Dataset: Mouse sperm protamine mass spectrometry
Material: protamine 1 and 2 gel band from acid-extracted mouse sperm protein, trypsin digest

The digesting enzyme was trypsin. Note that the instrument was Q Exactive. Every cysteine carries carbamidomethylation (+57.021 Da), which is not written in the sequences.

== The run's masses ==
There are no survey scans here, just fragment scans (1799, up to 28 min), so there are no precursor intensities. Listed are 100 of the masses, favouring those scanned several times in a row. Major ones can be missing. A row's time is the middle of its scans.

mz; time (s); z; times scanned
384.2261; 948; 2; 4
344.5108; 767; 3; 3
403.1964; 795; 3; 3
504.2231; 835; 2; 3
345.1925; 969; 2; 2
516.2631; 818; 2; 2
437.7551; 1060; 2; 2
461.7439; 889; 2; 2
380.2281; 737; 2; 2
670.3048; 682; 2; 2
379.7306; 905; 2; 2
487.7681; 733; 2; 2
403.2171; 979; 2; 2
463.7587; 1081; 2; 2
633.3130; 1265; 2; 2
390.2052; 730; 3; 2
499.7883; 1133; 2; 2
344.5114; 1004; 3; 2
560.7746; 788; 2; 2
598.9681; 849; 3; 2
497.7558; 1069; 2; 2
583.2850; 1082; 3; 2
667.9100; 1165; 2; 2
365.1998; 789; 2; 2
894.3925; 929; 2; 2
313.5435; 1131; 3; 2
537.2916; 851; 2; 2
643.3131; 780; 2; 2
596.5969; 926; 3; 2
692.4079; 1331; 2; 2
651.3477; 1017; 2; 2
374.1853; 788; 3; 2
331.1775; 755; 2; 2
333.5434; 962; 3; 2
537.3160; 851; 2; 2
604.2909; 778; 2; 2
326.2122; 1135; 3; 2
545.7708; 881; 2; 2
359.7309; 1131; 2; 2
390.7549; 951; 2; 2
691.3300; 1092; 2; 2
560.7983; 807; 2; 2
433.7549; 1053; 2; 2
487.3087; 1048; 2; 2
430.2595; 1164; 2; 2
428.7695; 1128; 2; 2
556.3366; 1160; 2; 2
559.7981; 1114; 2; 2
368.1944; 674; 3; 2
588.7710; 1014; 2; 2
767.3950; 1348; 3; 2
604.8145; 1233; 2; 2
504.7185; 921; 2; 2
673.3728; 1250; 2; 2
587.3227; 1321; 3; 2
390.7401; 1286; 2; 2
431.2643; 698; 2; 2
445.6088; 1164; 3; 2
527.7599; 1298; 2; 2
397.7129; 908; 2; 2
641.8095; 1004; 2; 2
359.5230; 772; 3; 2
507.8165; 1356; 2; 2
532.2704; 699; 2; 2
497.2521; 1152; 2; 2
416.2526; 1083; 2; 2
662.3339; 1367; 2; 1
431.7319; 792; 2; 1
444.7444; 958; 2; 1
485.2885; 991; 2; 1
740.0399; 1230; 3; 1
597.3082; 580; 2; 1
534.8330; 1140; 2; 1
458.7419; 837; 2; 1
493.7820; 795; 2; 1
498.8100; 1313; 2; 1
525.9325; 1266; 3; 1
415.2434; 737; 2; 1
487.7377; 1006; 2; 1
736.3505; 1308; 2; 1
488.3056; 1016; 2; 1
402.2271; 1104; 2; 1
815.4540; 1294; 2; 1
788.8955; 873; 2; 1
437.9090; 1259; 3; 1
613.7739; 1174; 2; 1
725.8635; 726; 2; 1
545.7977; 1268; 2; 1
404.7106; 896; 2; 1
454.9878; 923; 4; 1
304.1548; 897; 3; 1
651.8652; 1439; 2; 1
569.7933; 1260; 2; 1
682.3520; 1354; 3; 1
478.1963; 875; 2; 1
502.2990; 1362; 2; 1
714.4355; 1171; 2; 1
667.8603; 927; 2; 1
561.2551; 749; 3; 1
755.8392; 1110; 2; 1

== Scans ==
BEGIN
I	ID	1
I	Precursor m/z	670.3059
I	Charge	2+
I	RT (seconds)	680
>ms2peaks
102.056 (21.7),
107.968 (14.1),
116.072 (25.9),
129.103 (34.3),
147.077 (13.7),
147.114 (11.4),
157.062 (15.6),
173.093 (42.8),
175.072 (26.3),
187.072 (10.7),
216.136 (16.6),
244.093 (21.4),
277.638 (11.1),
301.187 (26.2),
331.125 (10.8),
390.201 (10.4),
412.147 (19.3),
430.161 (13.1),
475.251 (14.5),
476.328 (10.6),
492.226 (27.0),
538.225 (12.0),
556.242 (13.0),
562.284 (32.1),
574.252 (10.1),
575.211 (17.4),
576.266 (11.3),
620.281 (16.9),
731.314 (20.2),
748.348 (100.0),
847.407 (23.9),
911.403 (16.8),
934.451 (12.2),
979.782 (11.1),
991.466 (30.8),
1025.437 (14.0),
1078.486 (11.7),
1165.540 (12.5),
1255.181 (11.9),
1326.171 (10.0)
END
Ranking:
1) SSSSGSVGESSSKGP - 99%
Source protein: Keratin, type I cytoskeletal 10 (KRT10, P13645, Homo sapiens) (or a close relative), a common contaminant
Assignments:
| m/z | ion |
|---|---|
| 748.348 | y8+ |
| 173.093 | y2+ |
| 562.284 | y6+ |
| 991.466 | y11+ |
| 175.072 | b2+ |
| 301.187 | y3+ |
| 116.072 | y1+ |
| 847.407 | y9+ |
| 102.056 | imm(E) |
| 244.093 | b3-H2O+ |
| 731.314 | y8-NH3+ |
| 216.136 | internal-SK |
| 157.062 | b2-H2O+ |
| 475.251 | y5+ |
| 147.077 | a2+ |
| 1165.540 | y13+ |
| 934.451 | y10+ |
| 1078.486 | y12+ |
| 331.125 | b4-H2O+ |
| 187.072 | internal-GE |
| 390.201 | internal-SSSK |
| 574.252 | b7-H2O+ |

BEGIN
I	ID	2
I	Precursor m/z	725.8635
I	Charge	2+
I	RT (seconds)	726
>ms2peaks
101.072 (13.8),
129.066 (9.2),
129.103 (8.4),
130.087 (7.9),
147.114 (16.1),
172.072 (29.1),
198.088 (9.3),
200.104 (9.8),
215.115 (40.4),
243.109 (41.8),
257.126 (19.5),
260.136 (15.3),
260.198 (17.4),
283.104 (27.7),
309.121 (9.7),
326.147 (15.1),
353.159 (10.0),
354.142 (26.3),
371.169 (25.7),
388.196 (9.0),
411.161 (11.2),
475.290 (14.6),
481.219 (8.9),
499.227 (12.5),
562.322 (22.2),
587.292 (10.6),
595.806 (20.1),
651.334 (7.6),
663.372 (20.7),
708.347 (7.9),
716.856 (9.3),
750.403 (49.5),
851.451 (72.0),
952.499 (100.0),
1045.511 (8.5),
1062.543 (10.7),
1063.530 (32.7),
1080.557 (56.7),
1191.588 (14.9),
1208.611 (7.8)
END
Ranking:
1) GGGAQQTTSTSSQLK - 99%
Source protein: Uncharacterized protein CXorf65 homolog (Gm614, Q3V2K1)
Assignments:
| m/z | ion |
|---|---|
| 952.499 | y9+ |
| 851.451 | y8+ |
| 1080.557 | y10+ |
| 750.403 | y7+ |
| 243.109 | b4+ |
| 215.115 | a4+ |
| 1063.530 | y10-NH3+ |
| 172.072 | b3+ |
| 354.142 | b5-NH3+ |
| 371.169 | b5+ |
| 562.322 | y5+ |
| 663.372 | y6+ |
| 595.806 | y11-H2O++ |
| 257.126 | internal-QQ |
| 260.198 | y2+ |
| 147.114 | y1+ |
| 1191.588 | y11-NH3+ |
| 475.290 | y4+ |
| 101.072 | imm(Q) |
| 499.227 | b6+ |
| 1062.543 | y10-H2O+ |
| 353.159 | b5-H2O+ |
| 200.104 | internal-AQ |
| 716.856 | parent-H2O++ |
| 129.066 | internal-GA |
| 481.219 | b6-H2O+ |
| 129.103 | y1-H2O+ |
| 130.087 | y1-NH3+ |
| 1208.611 | y11+ |

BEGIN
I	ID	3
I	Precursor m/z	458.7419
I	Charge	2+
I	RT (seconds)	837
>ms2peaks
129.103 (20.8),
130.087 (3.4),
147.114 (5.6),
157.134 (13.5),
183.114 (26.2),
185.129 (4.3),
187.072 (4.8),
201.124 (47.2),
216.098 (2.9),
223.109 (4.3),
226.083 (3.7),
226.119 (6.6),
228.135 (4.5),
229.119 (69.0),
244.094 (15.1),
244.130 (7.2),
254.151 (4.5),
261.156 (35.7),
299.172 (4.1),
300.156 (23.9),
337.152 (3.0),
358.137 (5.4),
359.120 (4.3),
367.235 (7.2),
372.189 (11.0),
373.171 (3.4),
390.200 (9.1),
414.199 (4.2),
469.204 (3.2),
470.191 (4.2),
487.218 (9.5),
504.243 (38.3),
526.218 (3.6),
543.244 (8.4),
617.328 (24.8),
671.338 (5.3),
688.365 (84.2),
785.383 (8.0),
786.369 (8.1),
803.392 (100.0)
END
Ranking:
1) IDALNENK - 99%
Source protein: Beta-lactoglobulin (LGB, P02754, Bos taurus), a common contaminant
Assignments:
| m/z | ion |
|---|---|
| 803.392 | y7+ |
| 688.365 | y6+ |
| 229.119 | b2+ |
| 201.124 | a2+ |
| 504.243 | y4+ |
| 261.156 | y2+ |
| 617.328 | y5+ |
| 300.156 | b3+ |
| 129.103 | y1-H2O+ |
| 244.094 | internal-NE |
| 157.134 | internal-AL-CO |
| 372.189 | y3-H2O+ |
| 487.218 | y4-NH3+ |
| 390.200 | y3+ |
| 786.369 | y7-NH3+ |
| 785.383 | y7-H2O+ |
| 244.130 | y2-NH3+ |
| 147.114 | y1+ |
| 358.137 | internal-NEN |
| 671.338 | y6-NH3+ |
| 187.072 | internal-DA |
| 228.135 | internal-LN |
| 185.129 | internal-AL |
| 414.199 | internal-DALN |
| 299.172 | internal-ALN |
| 226.083 | internal-NE-H2O |
| 373.171 | y3-NH3+ |
| 130.087 | y1-NH3+ |
| 216.098 | internal-NE-CO |

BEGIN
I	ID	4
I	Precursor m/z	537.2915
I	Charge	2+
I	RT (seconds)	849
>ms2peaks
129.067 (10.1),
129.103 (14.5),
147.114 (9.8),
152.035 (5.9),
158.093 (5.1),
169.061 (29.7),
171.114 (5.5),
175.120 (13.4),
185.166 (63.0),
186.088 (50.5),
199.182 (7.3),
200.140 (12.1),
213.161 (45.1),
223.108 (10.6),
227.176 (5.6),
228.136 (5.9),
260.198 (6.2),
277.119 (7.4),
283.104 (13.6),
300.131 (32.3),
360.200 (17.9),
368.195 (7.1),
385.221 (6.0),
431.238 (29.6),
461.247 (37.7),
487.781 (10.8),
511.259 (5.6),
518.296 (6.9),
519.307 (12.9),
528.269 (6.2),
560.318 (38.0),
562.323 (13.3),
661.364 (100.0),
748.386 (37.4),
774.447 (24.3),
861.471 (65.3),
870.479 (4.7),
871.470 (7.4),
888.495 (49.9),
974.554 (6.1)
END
Ranking:
1) GQNLTVTGQR - 99%
Source protein: Heat shock protein beta-9 (Hspb9, Q9DAM3)
Assignments:
| m/z | ion |
|---|---|
| 661.364 | y6+ |
| 186.088 | b2+ |
| 888.495 | y8+ |
| 560.318 | y5+ |
| 461.247 | y4+ |
| 300.131 | b3+ |
| 169.061 | b2-NH3+ |
| 774.447 | y7+ |
| 360.200 | y3+ |
| 283.104 | b3-NH3+ |
| 175.120 | y1+ |
| 200.140 | internal-NL-CO |
| 871.470 | y8-NH3+ |
| 228.136 | internal-NL |
| 158.093 | a2+ |
| 870.479 | y8-H2O+ |

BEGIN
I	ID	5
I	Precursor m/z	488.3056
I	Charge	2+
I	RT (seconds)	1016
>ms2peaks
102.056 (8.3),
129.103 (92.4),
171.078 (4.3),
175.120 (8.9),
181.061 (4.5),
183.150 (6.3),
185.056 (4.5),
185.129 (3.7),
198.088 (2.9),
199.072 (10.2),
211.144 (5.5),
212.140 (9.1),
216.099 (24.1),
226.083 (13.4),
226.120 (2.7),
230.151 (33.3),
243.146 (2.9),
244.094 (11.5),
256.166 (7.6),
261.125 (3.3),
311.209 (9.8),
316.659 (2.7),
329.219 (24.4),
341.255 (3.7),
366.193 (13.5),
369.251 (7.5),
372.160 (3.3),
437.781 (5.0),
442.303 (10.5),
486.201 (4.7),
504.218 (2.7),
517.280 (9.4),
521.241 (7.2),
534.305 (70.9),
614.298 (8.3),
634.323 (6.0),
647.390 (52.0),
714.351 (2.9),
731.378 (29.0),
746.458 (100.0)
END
Ranking:
1) TKVIPYVR - 99%
Source protein: Alpha-S2-casein (CSN1S2, P02663, Bos taurus), a common contaminant
Assignments:
| m/z | ion |
|---|---|
| 746.458 | y6+ |
| 534.305 | y4+ |
| 647.390 | y5+ |
| 230.151 | b2+ |
| 329.219 | b3+ |
| 442.303 | b4+ |
| 311.209 | b3-H2O+ |
| 517.280 | y4-NH3+ |
| 212.140 | b2-H2O+ |
| 175.120 | y1+ |
| 183.150 | internal-IP-CO |
| 211.144 | internal-IP |
| 437.781 | y7++ |
| 341.255 | internal-KVI |
| 261.125 | internal-PY |

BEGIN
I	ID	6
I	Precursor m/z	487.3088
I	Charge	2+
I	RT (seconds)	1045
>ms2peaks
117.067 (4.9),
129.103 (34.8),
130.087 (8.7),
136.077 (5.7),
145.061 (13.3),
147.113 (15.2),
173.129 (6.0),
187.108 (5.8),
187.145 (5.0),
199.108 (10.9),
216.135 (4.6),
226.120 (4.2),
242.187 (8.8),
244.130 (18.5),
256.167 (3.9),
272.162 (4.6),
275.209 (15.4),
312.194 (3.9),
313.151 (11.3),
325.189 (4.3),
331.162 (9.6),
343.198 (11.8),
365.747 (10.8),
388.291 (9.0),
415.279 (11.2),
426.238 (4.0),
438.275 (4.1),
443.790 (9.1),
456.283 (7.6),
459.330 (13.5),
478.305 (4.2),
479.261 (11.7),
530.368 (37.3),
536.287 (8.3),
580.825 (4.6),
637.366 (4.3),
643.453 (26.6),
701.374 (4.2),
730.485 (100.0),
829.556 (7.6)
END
Ranking:
1) SGVSLAALKK - 99%
Source protein: Histone H1.2 (H1-2, P15864) (or a close relative)
Assignments:
| m/z | ion |
|---|---|
| 730.485 | y7+ |
| 530.368 | y5+ |
| 129.103 | y1-H2O+ |
| 643.453 | y6+ |
| 244.130 | b3+ |
| 275.209 | y2+ |
| 147.113 | y1+ |
| 459.330 | y4+ |
| 145.061 | b2+ |
| 343.198 | internal-SLAA |
| 313.151 | b4-H2O+ |
| 415.279 | y8++ |
| 365.747 | y7++ |
| 331.162 | b4+ |
| 443.790 | y9++ |
| 388.291 | y3+ |
| 242.187 | internal-LK |
| 130.087 | y1-NH3+ |
| 829.556 | y8+ |
| 187.108 | internal-VS |
| 117.067 | a2+ |
| 216.135 | a3+ |
| 272.162 | internal-SLA |
| 226.120 | b3-H2O+ |
| 478.305 | parent-H2O++ |
| 426.238 | b5-H2O+ |
| 256.167 | internal-LAA |

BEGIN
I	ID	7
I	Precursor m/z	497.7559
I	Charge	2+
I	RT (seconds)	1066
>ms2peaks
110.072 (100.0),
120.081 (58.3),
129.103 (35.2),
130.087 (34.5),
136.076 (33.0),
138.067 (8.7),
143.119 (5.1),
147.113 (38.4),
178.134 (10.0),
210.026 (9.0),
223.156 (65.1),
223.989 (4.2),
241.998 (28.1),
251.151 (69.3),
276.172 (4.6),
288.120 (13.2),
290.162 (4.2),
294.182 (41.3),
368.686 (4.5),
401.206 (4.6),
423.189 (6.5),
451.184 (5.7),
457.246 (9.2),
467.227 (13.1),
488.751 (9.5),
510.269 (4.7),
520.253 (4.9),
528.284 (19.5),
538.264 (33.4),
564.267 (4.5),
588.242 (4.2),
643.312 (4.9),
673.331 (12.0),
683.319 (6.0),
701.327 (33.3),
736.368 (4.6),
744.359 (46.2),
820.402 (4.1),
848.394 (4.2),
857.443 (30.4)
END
Ranking:
1) HLTDAYFK - 99%
Source protein: Large ribosomal subunit protein eL6 (Rpl6, P47911)
Assignments:
| m/z | ion |
|---|---|
| 110.072 | imm(H) |
| 251.151 | b2+ |
| 223.156 | a2+ |
| 120.081 | imm(F) |
| 744.359 | y6+ |
| 294.182 | y2+ |
| 147.113 | y1+ |
| 129.103 | y1-H2O+ |
| 130.087 | y1-NH3+ |
| 538.264 | b5+ |
| 701.327 | b6+ |
| 136.076 | imm(Y) |
| 857.443 | y7+ |
| 528.284 | y4+ |
| 288.120 | internal-TDA |
| 467.227 | b4+ |
| 673.331 | a6+ |
| 488.751 | parent-H2O++ |
| 457.246 | y3+ |
| 683.319 | b6-H2O+ |
| 451.184 | internal-TDAY |
| 520.253 | b5-H2O+ |
| 643.312 | y5+ |
| 510.269 | y4-H2O+ |
| 276.172 | y2-H2O+ |
| 401.206 | internal-LTDA |
| 848.394 | b7+ |
| 820.402 | a7+ |

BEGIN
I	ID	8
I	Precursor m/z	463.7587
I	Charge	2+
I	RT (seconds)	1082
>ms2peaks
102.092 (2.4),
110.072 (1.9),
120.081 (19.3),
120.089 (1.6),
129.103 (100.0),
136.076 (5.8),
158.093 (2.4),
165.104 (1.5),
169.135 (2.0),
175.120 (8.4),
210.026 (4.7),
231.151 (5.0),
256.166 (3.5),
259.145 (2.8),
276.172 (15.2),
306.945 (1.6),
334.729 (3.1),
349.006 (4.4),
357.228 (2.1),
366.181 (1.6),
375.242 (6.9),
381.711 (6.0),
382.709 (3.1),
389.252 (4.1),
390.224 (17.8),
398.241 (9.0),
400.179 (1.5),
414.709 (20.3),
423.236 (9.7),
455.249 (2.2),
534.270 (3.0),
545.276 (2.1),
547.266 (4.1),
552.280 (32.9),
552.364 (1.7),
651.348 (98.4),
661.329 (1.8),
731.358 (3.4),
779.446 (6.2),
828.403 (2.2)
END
Ranking:
1) FKVETFR - 98%
Source protein: Phosphatidylethanolamine-binding protein 1 (Pebp1, P70296)
Assignments:
| m/z | ion |
|---|---|
| 651.348 | y5+ |
| 552.280 | y4+ |
| 120.081 | imm(F) |
| 390.224 | y6++ |
| 276.172 | b2+ |
| 423.236 | y3+ |
| 175.120 | y1+ |
| 375.242 | b3+ |
| 779.446 | y6+ |
| 381.711 | y6-NH3++ |
| 534.270 | y4-H2O+ |
| 259.145 | b2-NH3+ |
| 158.093 | y1-NH3+ |
| 455.249 | parent-NH3++ |
| 357.228 | b3-H2O+ |

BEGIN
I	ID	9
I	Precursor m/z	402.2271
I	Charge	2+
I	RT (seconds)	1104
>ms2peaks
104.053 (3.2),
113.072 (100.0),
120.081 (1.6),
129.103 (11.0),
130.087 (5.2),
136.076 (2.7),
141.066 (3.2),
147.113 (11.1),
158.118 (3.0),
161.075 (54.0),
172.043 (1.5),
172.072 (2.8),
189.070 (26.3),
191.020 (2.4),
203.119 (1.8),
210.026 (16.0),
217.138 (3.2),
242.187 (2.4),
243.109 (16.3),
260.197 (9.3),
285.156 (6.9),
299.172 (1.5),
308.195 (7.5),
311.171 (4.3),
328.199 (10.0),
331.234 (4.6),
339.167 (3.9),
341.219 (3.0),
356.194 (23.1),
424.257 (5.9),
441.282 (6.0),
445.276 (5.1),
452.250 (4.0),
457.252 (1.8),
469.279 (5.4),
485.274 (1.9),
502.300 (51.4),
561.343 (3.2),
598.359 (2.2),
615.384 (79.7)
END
Ranking:
1) GMLGNAIK - 99%
Source protein: Phospholipid hydroperoxide glutathione peroxidase GPX4 (Gpx4, O70325)
Assignments:
| m/z | ion |
|---|---|
| 615.384 | y6+ |
| 161.075 | a2+ |
| 502.300 | y5+ |
| 189.070 | b2+ |
| 356.194 | internal-LGNA |
| 243.109 | internal-GNA |
| 147.113 | y1+ |
| 129.103 | y1-H2O+ |
| 260.197 | y2+ |
| 308.195 | y6++ |
| 285.156 | internal-LGN |
| 130.087 | y1-NH3+ |
| 445.276 | y4+ |
| 331.234 | y3+ |
| 104.053 | imm(M) |
| 172.072 | internal-GN |
| 242.187 | y2-H2O+ |
| 598.359 | y6-NH3+ |
| 485.274 | y5-NH3+ |
| 299.172 | internal-NAI |

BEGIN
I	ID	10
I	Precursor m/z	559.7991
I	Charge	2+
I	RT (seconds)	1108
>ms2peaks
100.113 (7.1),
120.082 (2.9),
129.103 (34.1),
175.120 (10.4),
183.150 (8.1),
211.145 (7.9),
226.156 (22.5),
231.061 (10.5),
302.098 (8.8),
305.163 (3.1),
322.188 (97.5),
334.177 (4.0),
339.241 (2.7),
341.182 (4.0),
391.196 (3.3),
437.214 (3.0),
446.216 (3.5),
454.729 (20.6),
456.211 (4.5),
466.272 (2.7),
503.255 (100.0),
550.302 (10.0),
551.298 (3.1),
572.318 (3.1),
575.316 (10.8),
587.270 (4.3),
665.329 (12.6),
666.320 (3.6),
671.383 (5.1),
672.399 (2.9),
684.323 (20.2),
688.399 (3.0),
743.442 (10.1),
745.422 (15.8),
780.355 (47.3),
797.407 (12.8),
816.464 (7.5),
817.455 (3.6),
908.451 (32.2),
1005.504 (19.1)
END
Ranking:
1) IPKDDLDFR - 99%
Source protein: Cilia- and flagella-associated protein 276 (Cfap276, Q9DAD0)
Assignments:
| m/z | ion |
|---|---|
| 503.255 | y8++ |
| 322.188 | y2+ |
| 780.355 | y6+ |
| 908.451 | y7+ |
| 226.156 | internal-PK |
| 454.729 | y7++ |
| 684.323 | internal-PKDDLD |
| 1005.504 | y8+ |
| 797.407 | b7+ |
| 665.329 | y5+ |
| 231.061 | internal-DD |
| 175.120 | y1+ |
| 550.302 | y4+ |
| 183.150 | a2+ |
| 211.145 | b2+ |
| 456.211 | internal-PKDD |
| 341.182 | internal-PKD |
| 446.216 | y7-NH3++ |
| 305.163 | y2-NH3+ |
| 437.214 | y3+ |
| 120.082 | imm(F) |
| 339.241 | b3+ |

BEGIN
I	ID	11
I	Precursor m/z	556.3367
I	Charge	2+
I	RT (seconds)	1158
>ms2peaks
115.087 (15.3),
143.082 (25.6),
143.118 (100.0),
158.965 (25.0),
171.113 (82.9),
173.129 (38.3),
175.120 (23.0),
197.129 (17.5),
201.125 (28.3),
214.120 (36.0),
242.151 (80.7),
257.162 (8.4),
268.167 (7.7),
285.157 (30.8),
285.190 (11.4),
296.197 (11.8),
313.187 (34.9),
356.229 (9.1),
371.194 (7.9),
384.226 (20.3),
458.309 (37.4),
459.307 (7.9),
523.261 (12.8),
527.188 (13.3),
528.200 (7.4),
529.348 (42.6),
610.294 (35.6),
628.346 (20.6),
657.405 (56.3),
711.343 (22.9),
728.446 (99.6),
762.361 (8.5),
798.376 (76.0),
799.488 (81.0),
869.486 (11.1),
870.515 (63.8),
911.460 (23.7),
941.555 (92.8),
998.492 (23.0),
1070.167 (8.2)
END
Ranking:
1) AVAAAAQAGLLR - 99%
Source protein: Secretory carrier-associated membrane protein 2 (Scamp2, Q9ERN0)
Assignments:
| m/z | ion |
|---|---|
| 143.118 | a2+ |
| 728.446 | y7+ |
| 941.555 | y10+ |
| 171.113 | b2+ |
| 799.488 | y8+ |
| 242.151 | b3+ |
| 870.515 | y9+ |
| 657.405 | y6+ |
| 529.348 | y5+ |
| 458.309 | y4+ |
| 214.120 | internal-AAA |
| 313.187 | b4+ |
| 285.157 | internal-AAAA |
| 143.082 | internal-AA |
| 175.120 | y1+ |
| 384.226 | b5+ |
| 115.087 | internal-AA-CO |
| 356.229 | a5+ |

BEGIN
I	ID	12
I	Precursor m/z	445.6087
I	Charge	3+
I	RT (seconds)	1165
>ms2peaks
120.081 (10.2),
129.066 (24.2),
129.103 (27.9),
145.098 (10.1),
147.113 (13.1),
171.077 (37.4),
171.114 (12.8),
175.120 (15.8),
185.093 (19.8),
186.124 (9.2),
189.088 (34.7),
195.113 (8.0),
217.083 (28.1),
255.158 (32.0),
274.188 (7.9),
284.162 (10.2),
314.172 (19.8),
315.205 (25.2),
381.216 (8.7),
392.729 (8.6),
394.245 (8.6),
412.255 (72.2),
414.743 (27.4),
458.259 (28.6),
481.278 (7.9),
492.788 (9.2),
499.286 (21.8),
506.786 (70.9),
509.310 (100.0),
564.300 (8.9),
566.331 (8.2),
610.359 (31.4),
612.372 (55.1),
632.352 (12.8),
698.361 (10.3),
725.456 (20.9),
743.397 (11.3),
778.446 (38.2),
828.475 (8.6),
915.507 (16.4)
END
Ranking:
1) GKLEAIITPPPAK - 99%
Source protein: Core histone macro-H2A.1 (Macroh2a1, Q9QZQ8)
Assignments:
| m/z | ion |
|---|---|
| 509.310 | y5+ |
| 412.255 | y4+ |
| 612.372 | b6+ |
| 255.158 | y5++ |
| 610.359 | y6+ |
| 129.103 | y1-H2O+ |
| 315.205 | y3+ |
| 499.286 | b5+ |
| 725.456 | b7+ |
| 314.172 | internal-LEA |
| 147.113 | y1+ |
| 186.124 | b2+ |
| 394.245 | y4-H2O+ |
| 195.113 | internal-PP |
| 481.278 | b5-H2O+ |

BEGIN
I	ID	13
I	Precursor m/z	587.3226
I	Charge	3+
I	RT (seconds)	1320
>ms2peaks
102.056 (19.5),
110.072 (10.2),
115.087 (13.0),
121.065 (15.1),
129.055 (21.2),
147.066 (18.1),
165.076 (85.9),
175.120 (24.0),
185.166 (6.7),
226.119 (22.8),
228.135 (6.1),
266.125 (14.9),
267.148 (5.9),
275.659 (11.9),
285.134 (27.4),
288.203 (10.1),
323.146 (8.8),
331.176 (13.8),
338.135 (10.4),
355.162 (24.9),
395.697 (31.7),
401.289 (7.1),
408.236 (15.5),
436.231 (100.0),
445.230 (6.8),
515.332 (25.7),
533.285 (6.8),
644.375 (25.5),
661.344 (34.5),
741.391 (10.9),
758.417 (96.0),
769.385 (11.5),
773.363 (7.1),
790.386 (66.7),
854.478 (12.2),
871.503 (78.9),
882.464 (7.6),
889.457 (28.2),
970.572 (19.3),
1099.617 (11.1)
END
Ranking:
1) HQGLPQEVLNENLLR - 99%
Source protein: Alpha-S1-casein (CSN1S1, P02662, Bos taurus), a common contaminant
Assignments:
| m/z | ion |
|---|---|
| 436.231 | b4+ |
| 758.417 | y6+ |
| 871.503 | y7+ |
| 790.386 | b7+ |
| 661.344 | b6+ |
| 395.697 | b7++ |
| 889.457 | b8+ |
| 515.332 | y4+ |
| 644.375 | y5+ |
| 355.162 | internal-PQE |
| 175.120 | y1+ |
| 226.119 | internal-PQ |
| 102.056 | imm(E) |
| 970.572 | y8+ |
| 408.236 | a4+ |
| 266.125 | b2+ |
| 331.176 | b6++ |
| 854.478 | y7-NH3+ |
| 1099.617 | y9+ |
| 741.391 | y6-NH3+ |
| 110.072 | imm(H) |
| 288.203 | y2+ |
| 323.146 | b3+ |
| 401.289 | y3+ |
| 773.363 | b7-NH3+ |
| 533.285 | b5+ |
| 445.230 | b8++ |
| 228.135 | internal-LN |
| 267.148 | b5++ |

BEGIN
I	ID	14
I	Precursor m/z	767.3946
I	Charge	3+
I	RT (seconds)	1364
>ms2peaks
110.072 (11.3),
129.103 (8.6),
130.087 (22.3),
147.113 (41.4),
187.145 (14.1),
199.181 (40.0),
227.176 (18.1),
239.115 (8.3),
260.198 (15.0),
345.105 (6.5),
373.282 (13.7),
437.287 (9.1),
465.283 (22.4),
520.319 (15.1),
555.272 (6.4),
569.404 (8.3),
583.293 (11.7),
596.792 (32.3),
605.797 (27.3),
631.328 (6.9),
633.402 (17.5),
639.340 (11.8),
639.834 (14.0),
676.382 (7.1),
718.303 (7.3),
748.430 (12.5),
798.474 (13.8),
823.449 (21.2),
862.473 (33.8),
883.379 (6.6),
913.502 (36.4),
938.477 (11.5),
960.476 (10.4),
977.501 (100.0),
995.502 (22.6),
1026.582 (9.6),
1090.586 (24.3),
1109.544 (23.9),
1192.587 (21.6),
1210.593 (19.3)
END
Ranking:
1) IITHPNFN[Deamidated]GNTLDNDIM[Oxidation]LIK - 99%
Source protein: Trypsin (P00761, Sus scrofa), a common contaminant
Assignments:
| m/z | ion |
|---|---|
| 977.501 | y8+ |
| 147.113 | y1+ |
| 199.181 | a2+ |
| 913.502 | y8-CH4SO+ |
| 862.473 | y7+ |
| 596.792 | b11-H2O++ |
| 605.797 | b11++ |
| 1090.586 | y9+ |
| 1109.544 | b10+ |
| 995.502 | b9+ |
| 465.283 | b4+ |
| 130.087 | y1-NH3+ |
| 1192.587 | b11-H2O+ |
| 823.449 | b7+ |
| 1210.593 | b11+ |
| 227.176 | b2+ |
| 633.402 | y5+ |
| 520.319 | y4+ |
| 260.198 | y2+ |
| 187.145 | y3++ |
| 798.474 | y7-CH4SO+ |
| 373.282 | y3+ |
| 748.430 | y6+ |
| 938.477 | b8+ |
| 110.072 | imm(H) |
| 960.476 | y8-NH3+ |
| 1026.582 | y9-CH4SO+ |
| 437.287 | a4+ |
| 129.103 | y1-H2O+ |
| 239.115 | internal-TH |
| 569.404 | y5-CH4SO+ |
| 676.382 | b6+ |
| 345.105 | internal-DND |
| 555.272 | b10++ |

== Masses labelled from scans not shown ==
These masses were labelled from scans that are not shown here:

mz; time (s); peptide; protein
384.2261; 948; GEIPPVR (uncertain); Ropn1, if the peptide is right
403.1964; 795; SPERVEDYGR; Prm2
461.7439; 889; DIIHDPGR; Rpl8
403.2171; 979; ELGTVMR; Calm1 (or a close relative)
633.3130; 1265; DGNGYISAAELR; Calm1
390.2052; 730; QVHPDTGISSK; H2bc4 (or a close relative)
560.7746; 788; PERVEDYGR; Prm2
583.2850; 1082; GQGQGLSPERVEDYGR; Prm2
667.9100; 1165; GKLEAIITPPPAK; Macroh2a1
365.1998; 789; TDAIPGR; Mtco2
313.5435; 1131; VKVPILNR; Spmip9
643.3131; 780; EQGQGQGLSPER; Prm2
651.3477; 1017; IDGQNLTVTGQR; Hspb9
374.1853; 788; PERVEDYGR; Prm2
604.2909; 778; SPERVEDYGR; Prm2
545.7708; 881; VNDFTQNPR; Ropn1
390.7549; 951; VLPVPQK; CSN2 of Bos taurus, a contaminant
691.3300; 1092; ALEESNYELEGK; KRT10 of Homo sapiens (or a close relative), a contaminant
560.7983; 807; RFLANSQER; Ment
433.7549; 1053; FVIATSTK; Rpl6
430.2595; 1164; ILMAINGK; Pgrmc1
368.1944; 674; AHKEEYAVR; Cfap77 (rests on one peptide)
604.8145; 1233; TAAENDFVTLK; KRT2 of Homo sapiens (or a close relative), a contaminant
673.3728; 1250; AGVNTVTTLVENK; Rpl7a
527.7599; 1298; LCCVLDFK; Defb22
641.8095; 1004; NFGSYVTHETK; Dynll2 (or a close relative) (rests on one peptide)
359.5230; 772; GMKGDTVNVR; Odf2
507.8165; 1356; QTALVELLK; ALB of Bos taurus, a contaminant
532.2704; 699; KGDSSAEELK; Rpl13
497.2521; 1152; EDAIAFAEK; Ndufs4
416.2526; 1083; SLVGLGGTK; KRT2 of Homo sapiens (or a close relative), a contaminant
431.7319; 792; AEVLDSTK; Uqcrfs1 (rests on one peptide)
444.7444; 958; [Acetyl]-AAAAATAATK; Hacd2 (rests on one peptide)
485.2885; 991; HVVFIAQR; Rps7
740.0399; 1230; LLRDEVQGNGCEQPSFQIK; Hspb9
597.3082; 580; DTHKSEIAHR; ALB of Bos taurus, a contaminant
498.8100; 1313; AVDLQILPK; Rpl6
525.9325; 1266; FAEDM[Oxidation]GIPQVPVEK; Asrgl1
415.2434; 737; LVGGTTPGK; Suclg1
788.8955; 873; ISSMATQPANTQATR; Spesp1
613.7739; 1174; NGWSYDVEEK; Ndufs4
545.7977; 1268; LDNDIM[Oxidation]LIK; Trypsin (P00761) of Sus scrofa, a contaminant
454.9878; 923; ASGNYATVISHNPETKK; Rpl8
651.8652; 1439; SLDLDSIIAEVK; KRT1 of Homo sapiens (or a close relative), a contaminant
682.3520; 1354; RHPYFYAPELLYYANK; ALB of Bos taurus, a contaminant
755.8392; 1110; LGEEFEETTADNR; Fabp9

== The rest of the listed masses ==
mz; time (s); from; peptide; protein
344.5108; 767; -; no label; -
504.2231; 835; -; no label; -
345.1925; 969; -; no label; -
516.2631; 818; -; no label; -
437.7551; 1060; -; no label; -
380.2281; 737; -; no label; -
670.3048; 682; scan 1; SSSSGSVGESSSKGP; KRT10 of Homo sapiens (or a close relative), a contaminant
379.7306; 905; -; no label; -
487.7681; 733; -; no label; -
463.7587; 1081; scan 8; FKVETFR; Pebp1
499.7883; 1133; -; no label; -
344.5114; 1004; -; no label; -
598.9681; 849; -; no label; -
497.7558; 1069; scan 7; HLTDAYFK; Rpl6
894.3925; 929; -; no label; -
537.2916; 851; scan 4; GQNLTVTGQR; Hspb9
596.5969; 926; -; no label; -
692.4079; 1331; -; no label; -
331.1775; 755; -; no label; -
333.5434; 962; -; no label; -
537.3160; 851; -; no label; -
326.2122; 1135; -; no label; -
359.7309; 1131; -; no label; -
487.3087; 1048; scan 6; SGVSLAALKK; H1-2 (or a close relative)
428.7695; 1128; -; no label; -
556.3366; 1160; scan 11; AVAAAAQAGLLR; Scamp2
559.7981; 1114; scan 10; IPKDDLDFR; Cfap276
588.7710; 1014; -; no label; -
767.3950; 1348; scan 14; IITHPNFN[Deamidated]GNTLDNDIM[Oxidation]LIK; Trypsin (P00761) of Sus scrofa, a contaminant
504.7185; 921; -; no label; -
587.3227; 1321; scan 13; HQGLPQEVLNENLLR; CSN1S1 of Bos taurus, a contaminant
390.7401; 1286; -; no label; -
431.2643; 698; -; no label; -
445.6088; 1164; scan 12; GKLEAIITPPPAK; Macroh2a1
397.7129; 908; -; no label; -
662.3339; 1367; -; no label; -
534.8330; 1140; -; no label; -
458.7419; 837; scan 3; IDALNENK; LGB of Bos taurus, a contaminant
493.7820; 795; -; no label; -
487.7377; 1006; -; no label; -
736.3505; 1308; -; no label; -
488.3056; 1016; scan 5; TKVIPYVR; CSN1S2 of Bos taurus, a contaminant
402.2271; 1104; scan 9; GMLGNAIK; Gpx4
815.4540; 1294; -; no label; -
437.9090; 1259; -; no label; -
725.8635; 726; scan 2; GGGAQQTTSTSSQLK; Gm614
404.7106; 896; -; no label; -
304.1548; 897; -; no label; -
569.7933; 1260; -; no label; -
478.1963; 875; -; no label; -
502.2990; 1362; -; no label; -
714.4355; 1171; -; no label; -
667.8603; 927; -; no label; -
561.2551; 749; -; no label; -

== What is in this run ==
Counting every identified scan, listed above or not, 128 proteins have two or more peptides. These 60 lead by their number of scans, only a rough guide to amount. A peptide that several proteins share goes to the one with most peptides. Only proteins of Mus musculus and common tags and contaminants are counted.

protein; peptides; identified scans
Trypsin (P00761, Sus scrofa), a common contaminant; 37; 88
Protamine-2 (Prm2, P07978); 27; 47
Albumin (ALB, P02769, Bos taurus), a common contaminant; 30; 37
Keratin, type I cytoskeletal 10 (KRT10, P13645, Homo sapiens), a common contaminant; 21; 27
Alpha-S1-casein (CSN1S1, P02662, Bos taurus), a common contaminant; 17; 27
Transcription factor A, mitochondrial (Tfam, P40630); 17; 26
Outer dense fiber protein 2 (Odf2, A3KGV1); 15; 24
Heat shock protein beta-9 (Hspb9, Q9DAM3); 15; 23
Sperm equatorial segment protein 1 (Spesp1, Q9D5A0); 13; 20
Acrosomal protein SP-10 (Acrv1, P50289); 9; 20
Keratin, type II cytoskeletal 1 (KRT1, P04264, Homo sapiens), a common contaminant; 16; 19
Histone H1.2 (H1-2, P15864); 12; 19
Centrin-1 (Cetn1, P41209); 12; 19
Beta-casein (CSN2, P02666, Bos taurus), a common contaminant; 11; 19
Cilia- and flagella-associated protein 276 (Cfap276, Q9DAD0); 12; 18
Alpha-S2-casein (CSN1S2, P02663, Bos taurus), a common contaminant; 11; 18
Beta-lactoglobulin (LGB, P02754, Bos taurus), a common contaminant; 15; 16
Protein MENT (Ment, Q569E4); 13; 16
Isoaspartyl peptidase/L-asparaginase (Asrgl1, Q8C0M9); 11; 16
Beta-defensin 22 (Defb22, Q8BVC1); 7; 16
ATP synthase peripheral stalk subunit OSCP, mitochondrial (Atp5po, Q9DB20); 10; 14
Phospholipid hydroperoxide glutathione peroxidase GPX4 (Gpx4, O70325); 9; 14
Cilia- and flagella-associated protein 90 (Cfap90, Q9DAR0); 11; 13
Keratin, type I cytoskeletal 9 (KRT9, P35527, Homo sapiens), a common contaminant; 11; 13
Calmodulin-1 (Calm1, P0DP26); 8; 13
Ferritin, mitochondrial (Ftmt, Q9D5H4); 9; 12
Sperm-associated microtubule inner protein 10 (Spmip10, Q9D9I1); 8; 12
Cilia- and flagella-associated protein 20 (Cfap20, Q8BTU1); 10; 11
Kappa-casein (CSN3, P02668, Bos taurus), a common contaminant; 9; 11
Histone H2B type 1-C/E/G (H2bc4, Q6ZWY9) (or a close relative); 8; 11
Keratin, type II cytoskeletal 2 epidermal (KRT2, P35908, Homo sapiens), a common contaminant; 8; 11
Large ribosomal subunit protein eL6 (Rpl6, P47911); 8; 10
Large ribosomal subunit protein uL2 (Rpl8, P62918); 6; 10
Serine/arginine-rich splicing factor 3 (Srsf3, P84104); 6; 10
Ropporin-1 (Ropn1, Q9ESG2); 5; 10
Ciliary microtubule associated protein 1A (Cimap1a, Q920N1); 8; 9
Large ribosomal subunit protein eL13 (Rpl13, P47963); 7; 9
Large ribosomal subunit protein uL23 (Rpl23a, P62751); 5; 9
Uncharacterized protein CXorf65 homolog (Gm614, Q3V2K1); 8; 8
Large ribosomal subunit protein eL21 (Rpl21, O09167); 6; 8
Protein SPMIP9 (Spmip9, Q9DAG4); 5; 8
Large ribosomal subunit protein eL24 (Rpl24, Q8BP67); 6; 7
A-kinase anchor protein 4 (Akap4, Q60662); 5; 7
Sperm surface protein Sp17 (Spa17, Q62252); 5; 7
Histone H1.5 (H1-5, P43276); 6; 6
Fatty acid-binding protein 9 (Fabp9, O08716); 6; 6
Small ribosomal subunit protein eS7 (Rps7, P62082); 5; 6
Large ribosomal subunit protein eL19 (Rpl19, P84099); 5; 6
Large ribosomal subunit protein uL22 (Rpl17, Q9CPR4); 5; 6
Myeloid leukemia factor 1 (Mlf1, Q9QWV4); 5; 6
Ubiquitin-ribosomal protein eS31 fusion protein (Rps27a, P62983) (or a close relative); 4; 6
Sperm axonemal maintenance protein CFAP97D1 (Cfap97d1, Q9DAN9); 4; 6
Hemoglobin subunit alpha (Hba, P01942); 5; 5
Small ribosomal subunit protein uS17 (Rps11, P62281); 5; 5
Acyl-coenzyme A thioesterase THEM4 (Them4, Q3UUI3); 5; 5
High mobility group protein B1 (Hmgb1, P63158); 4; 5
Large ribosomal subunit protein eL8 (Rpl7a, P12970); 4; 5
NADH dehydrogenase [ubiquinone] iron-sulfur protein 4, mitochondrial (Ndufs4, Q9CXZ1); 4; 5
Histone H2A type 2-A (Hist2h2aa1, Q6GSS7) (or a close relative); 4; 5
Membrane-associated progesterone receptor component 1 (Pgrmc1, O55022); 4; 5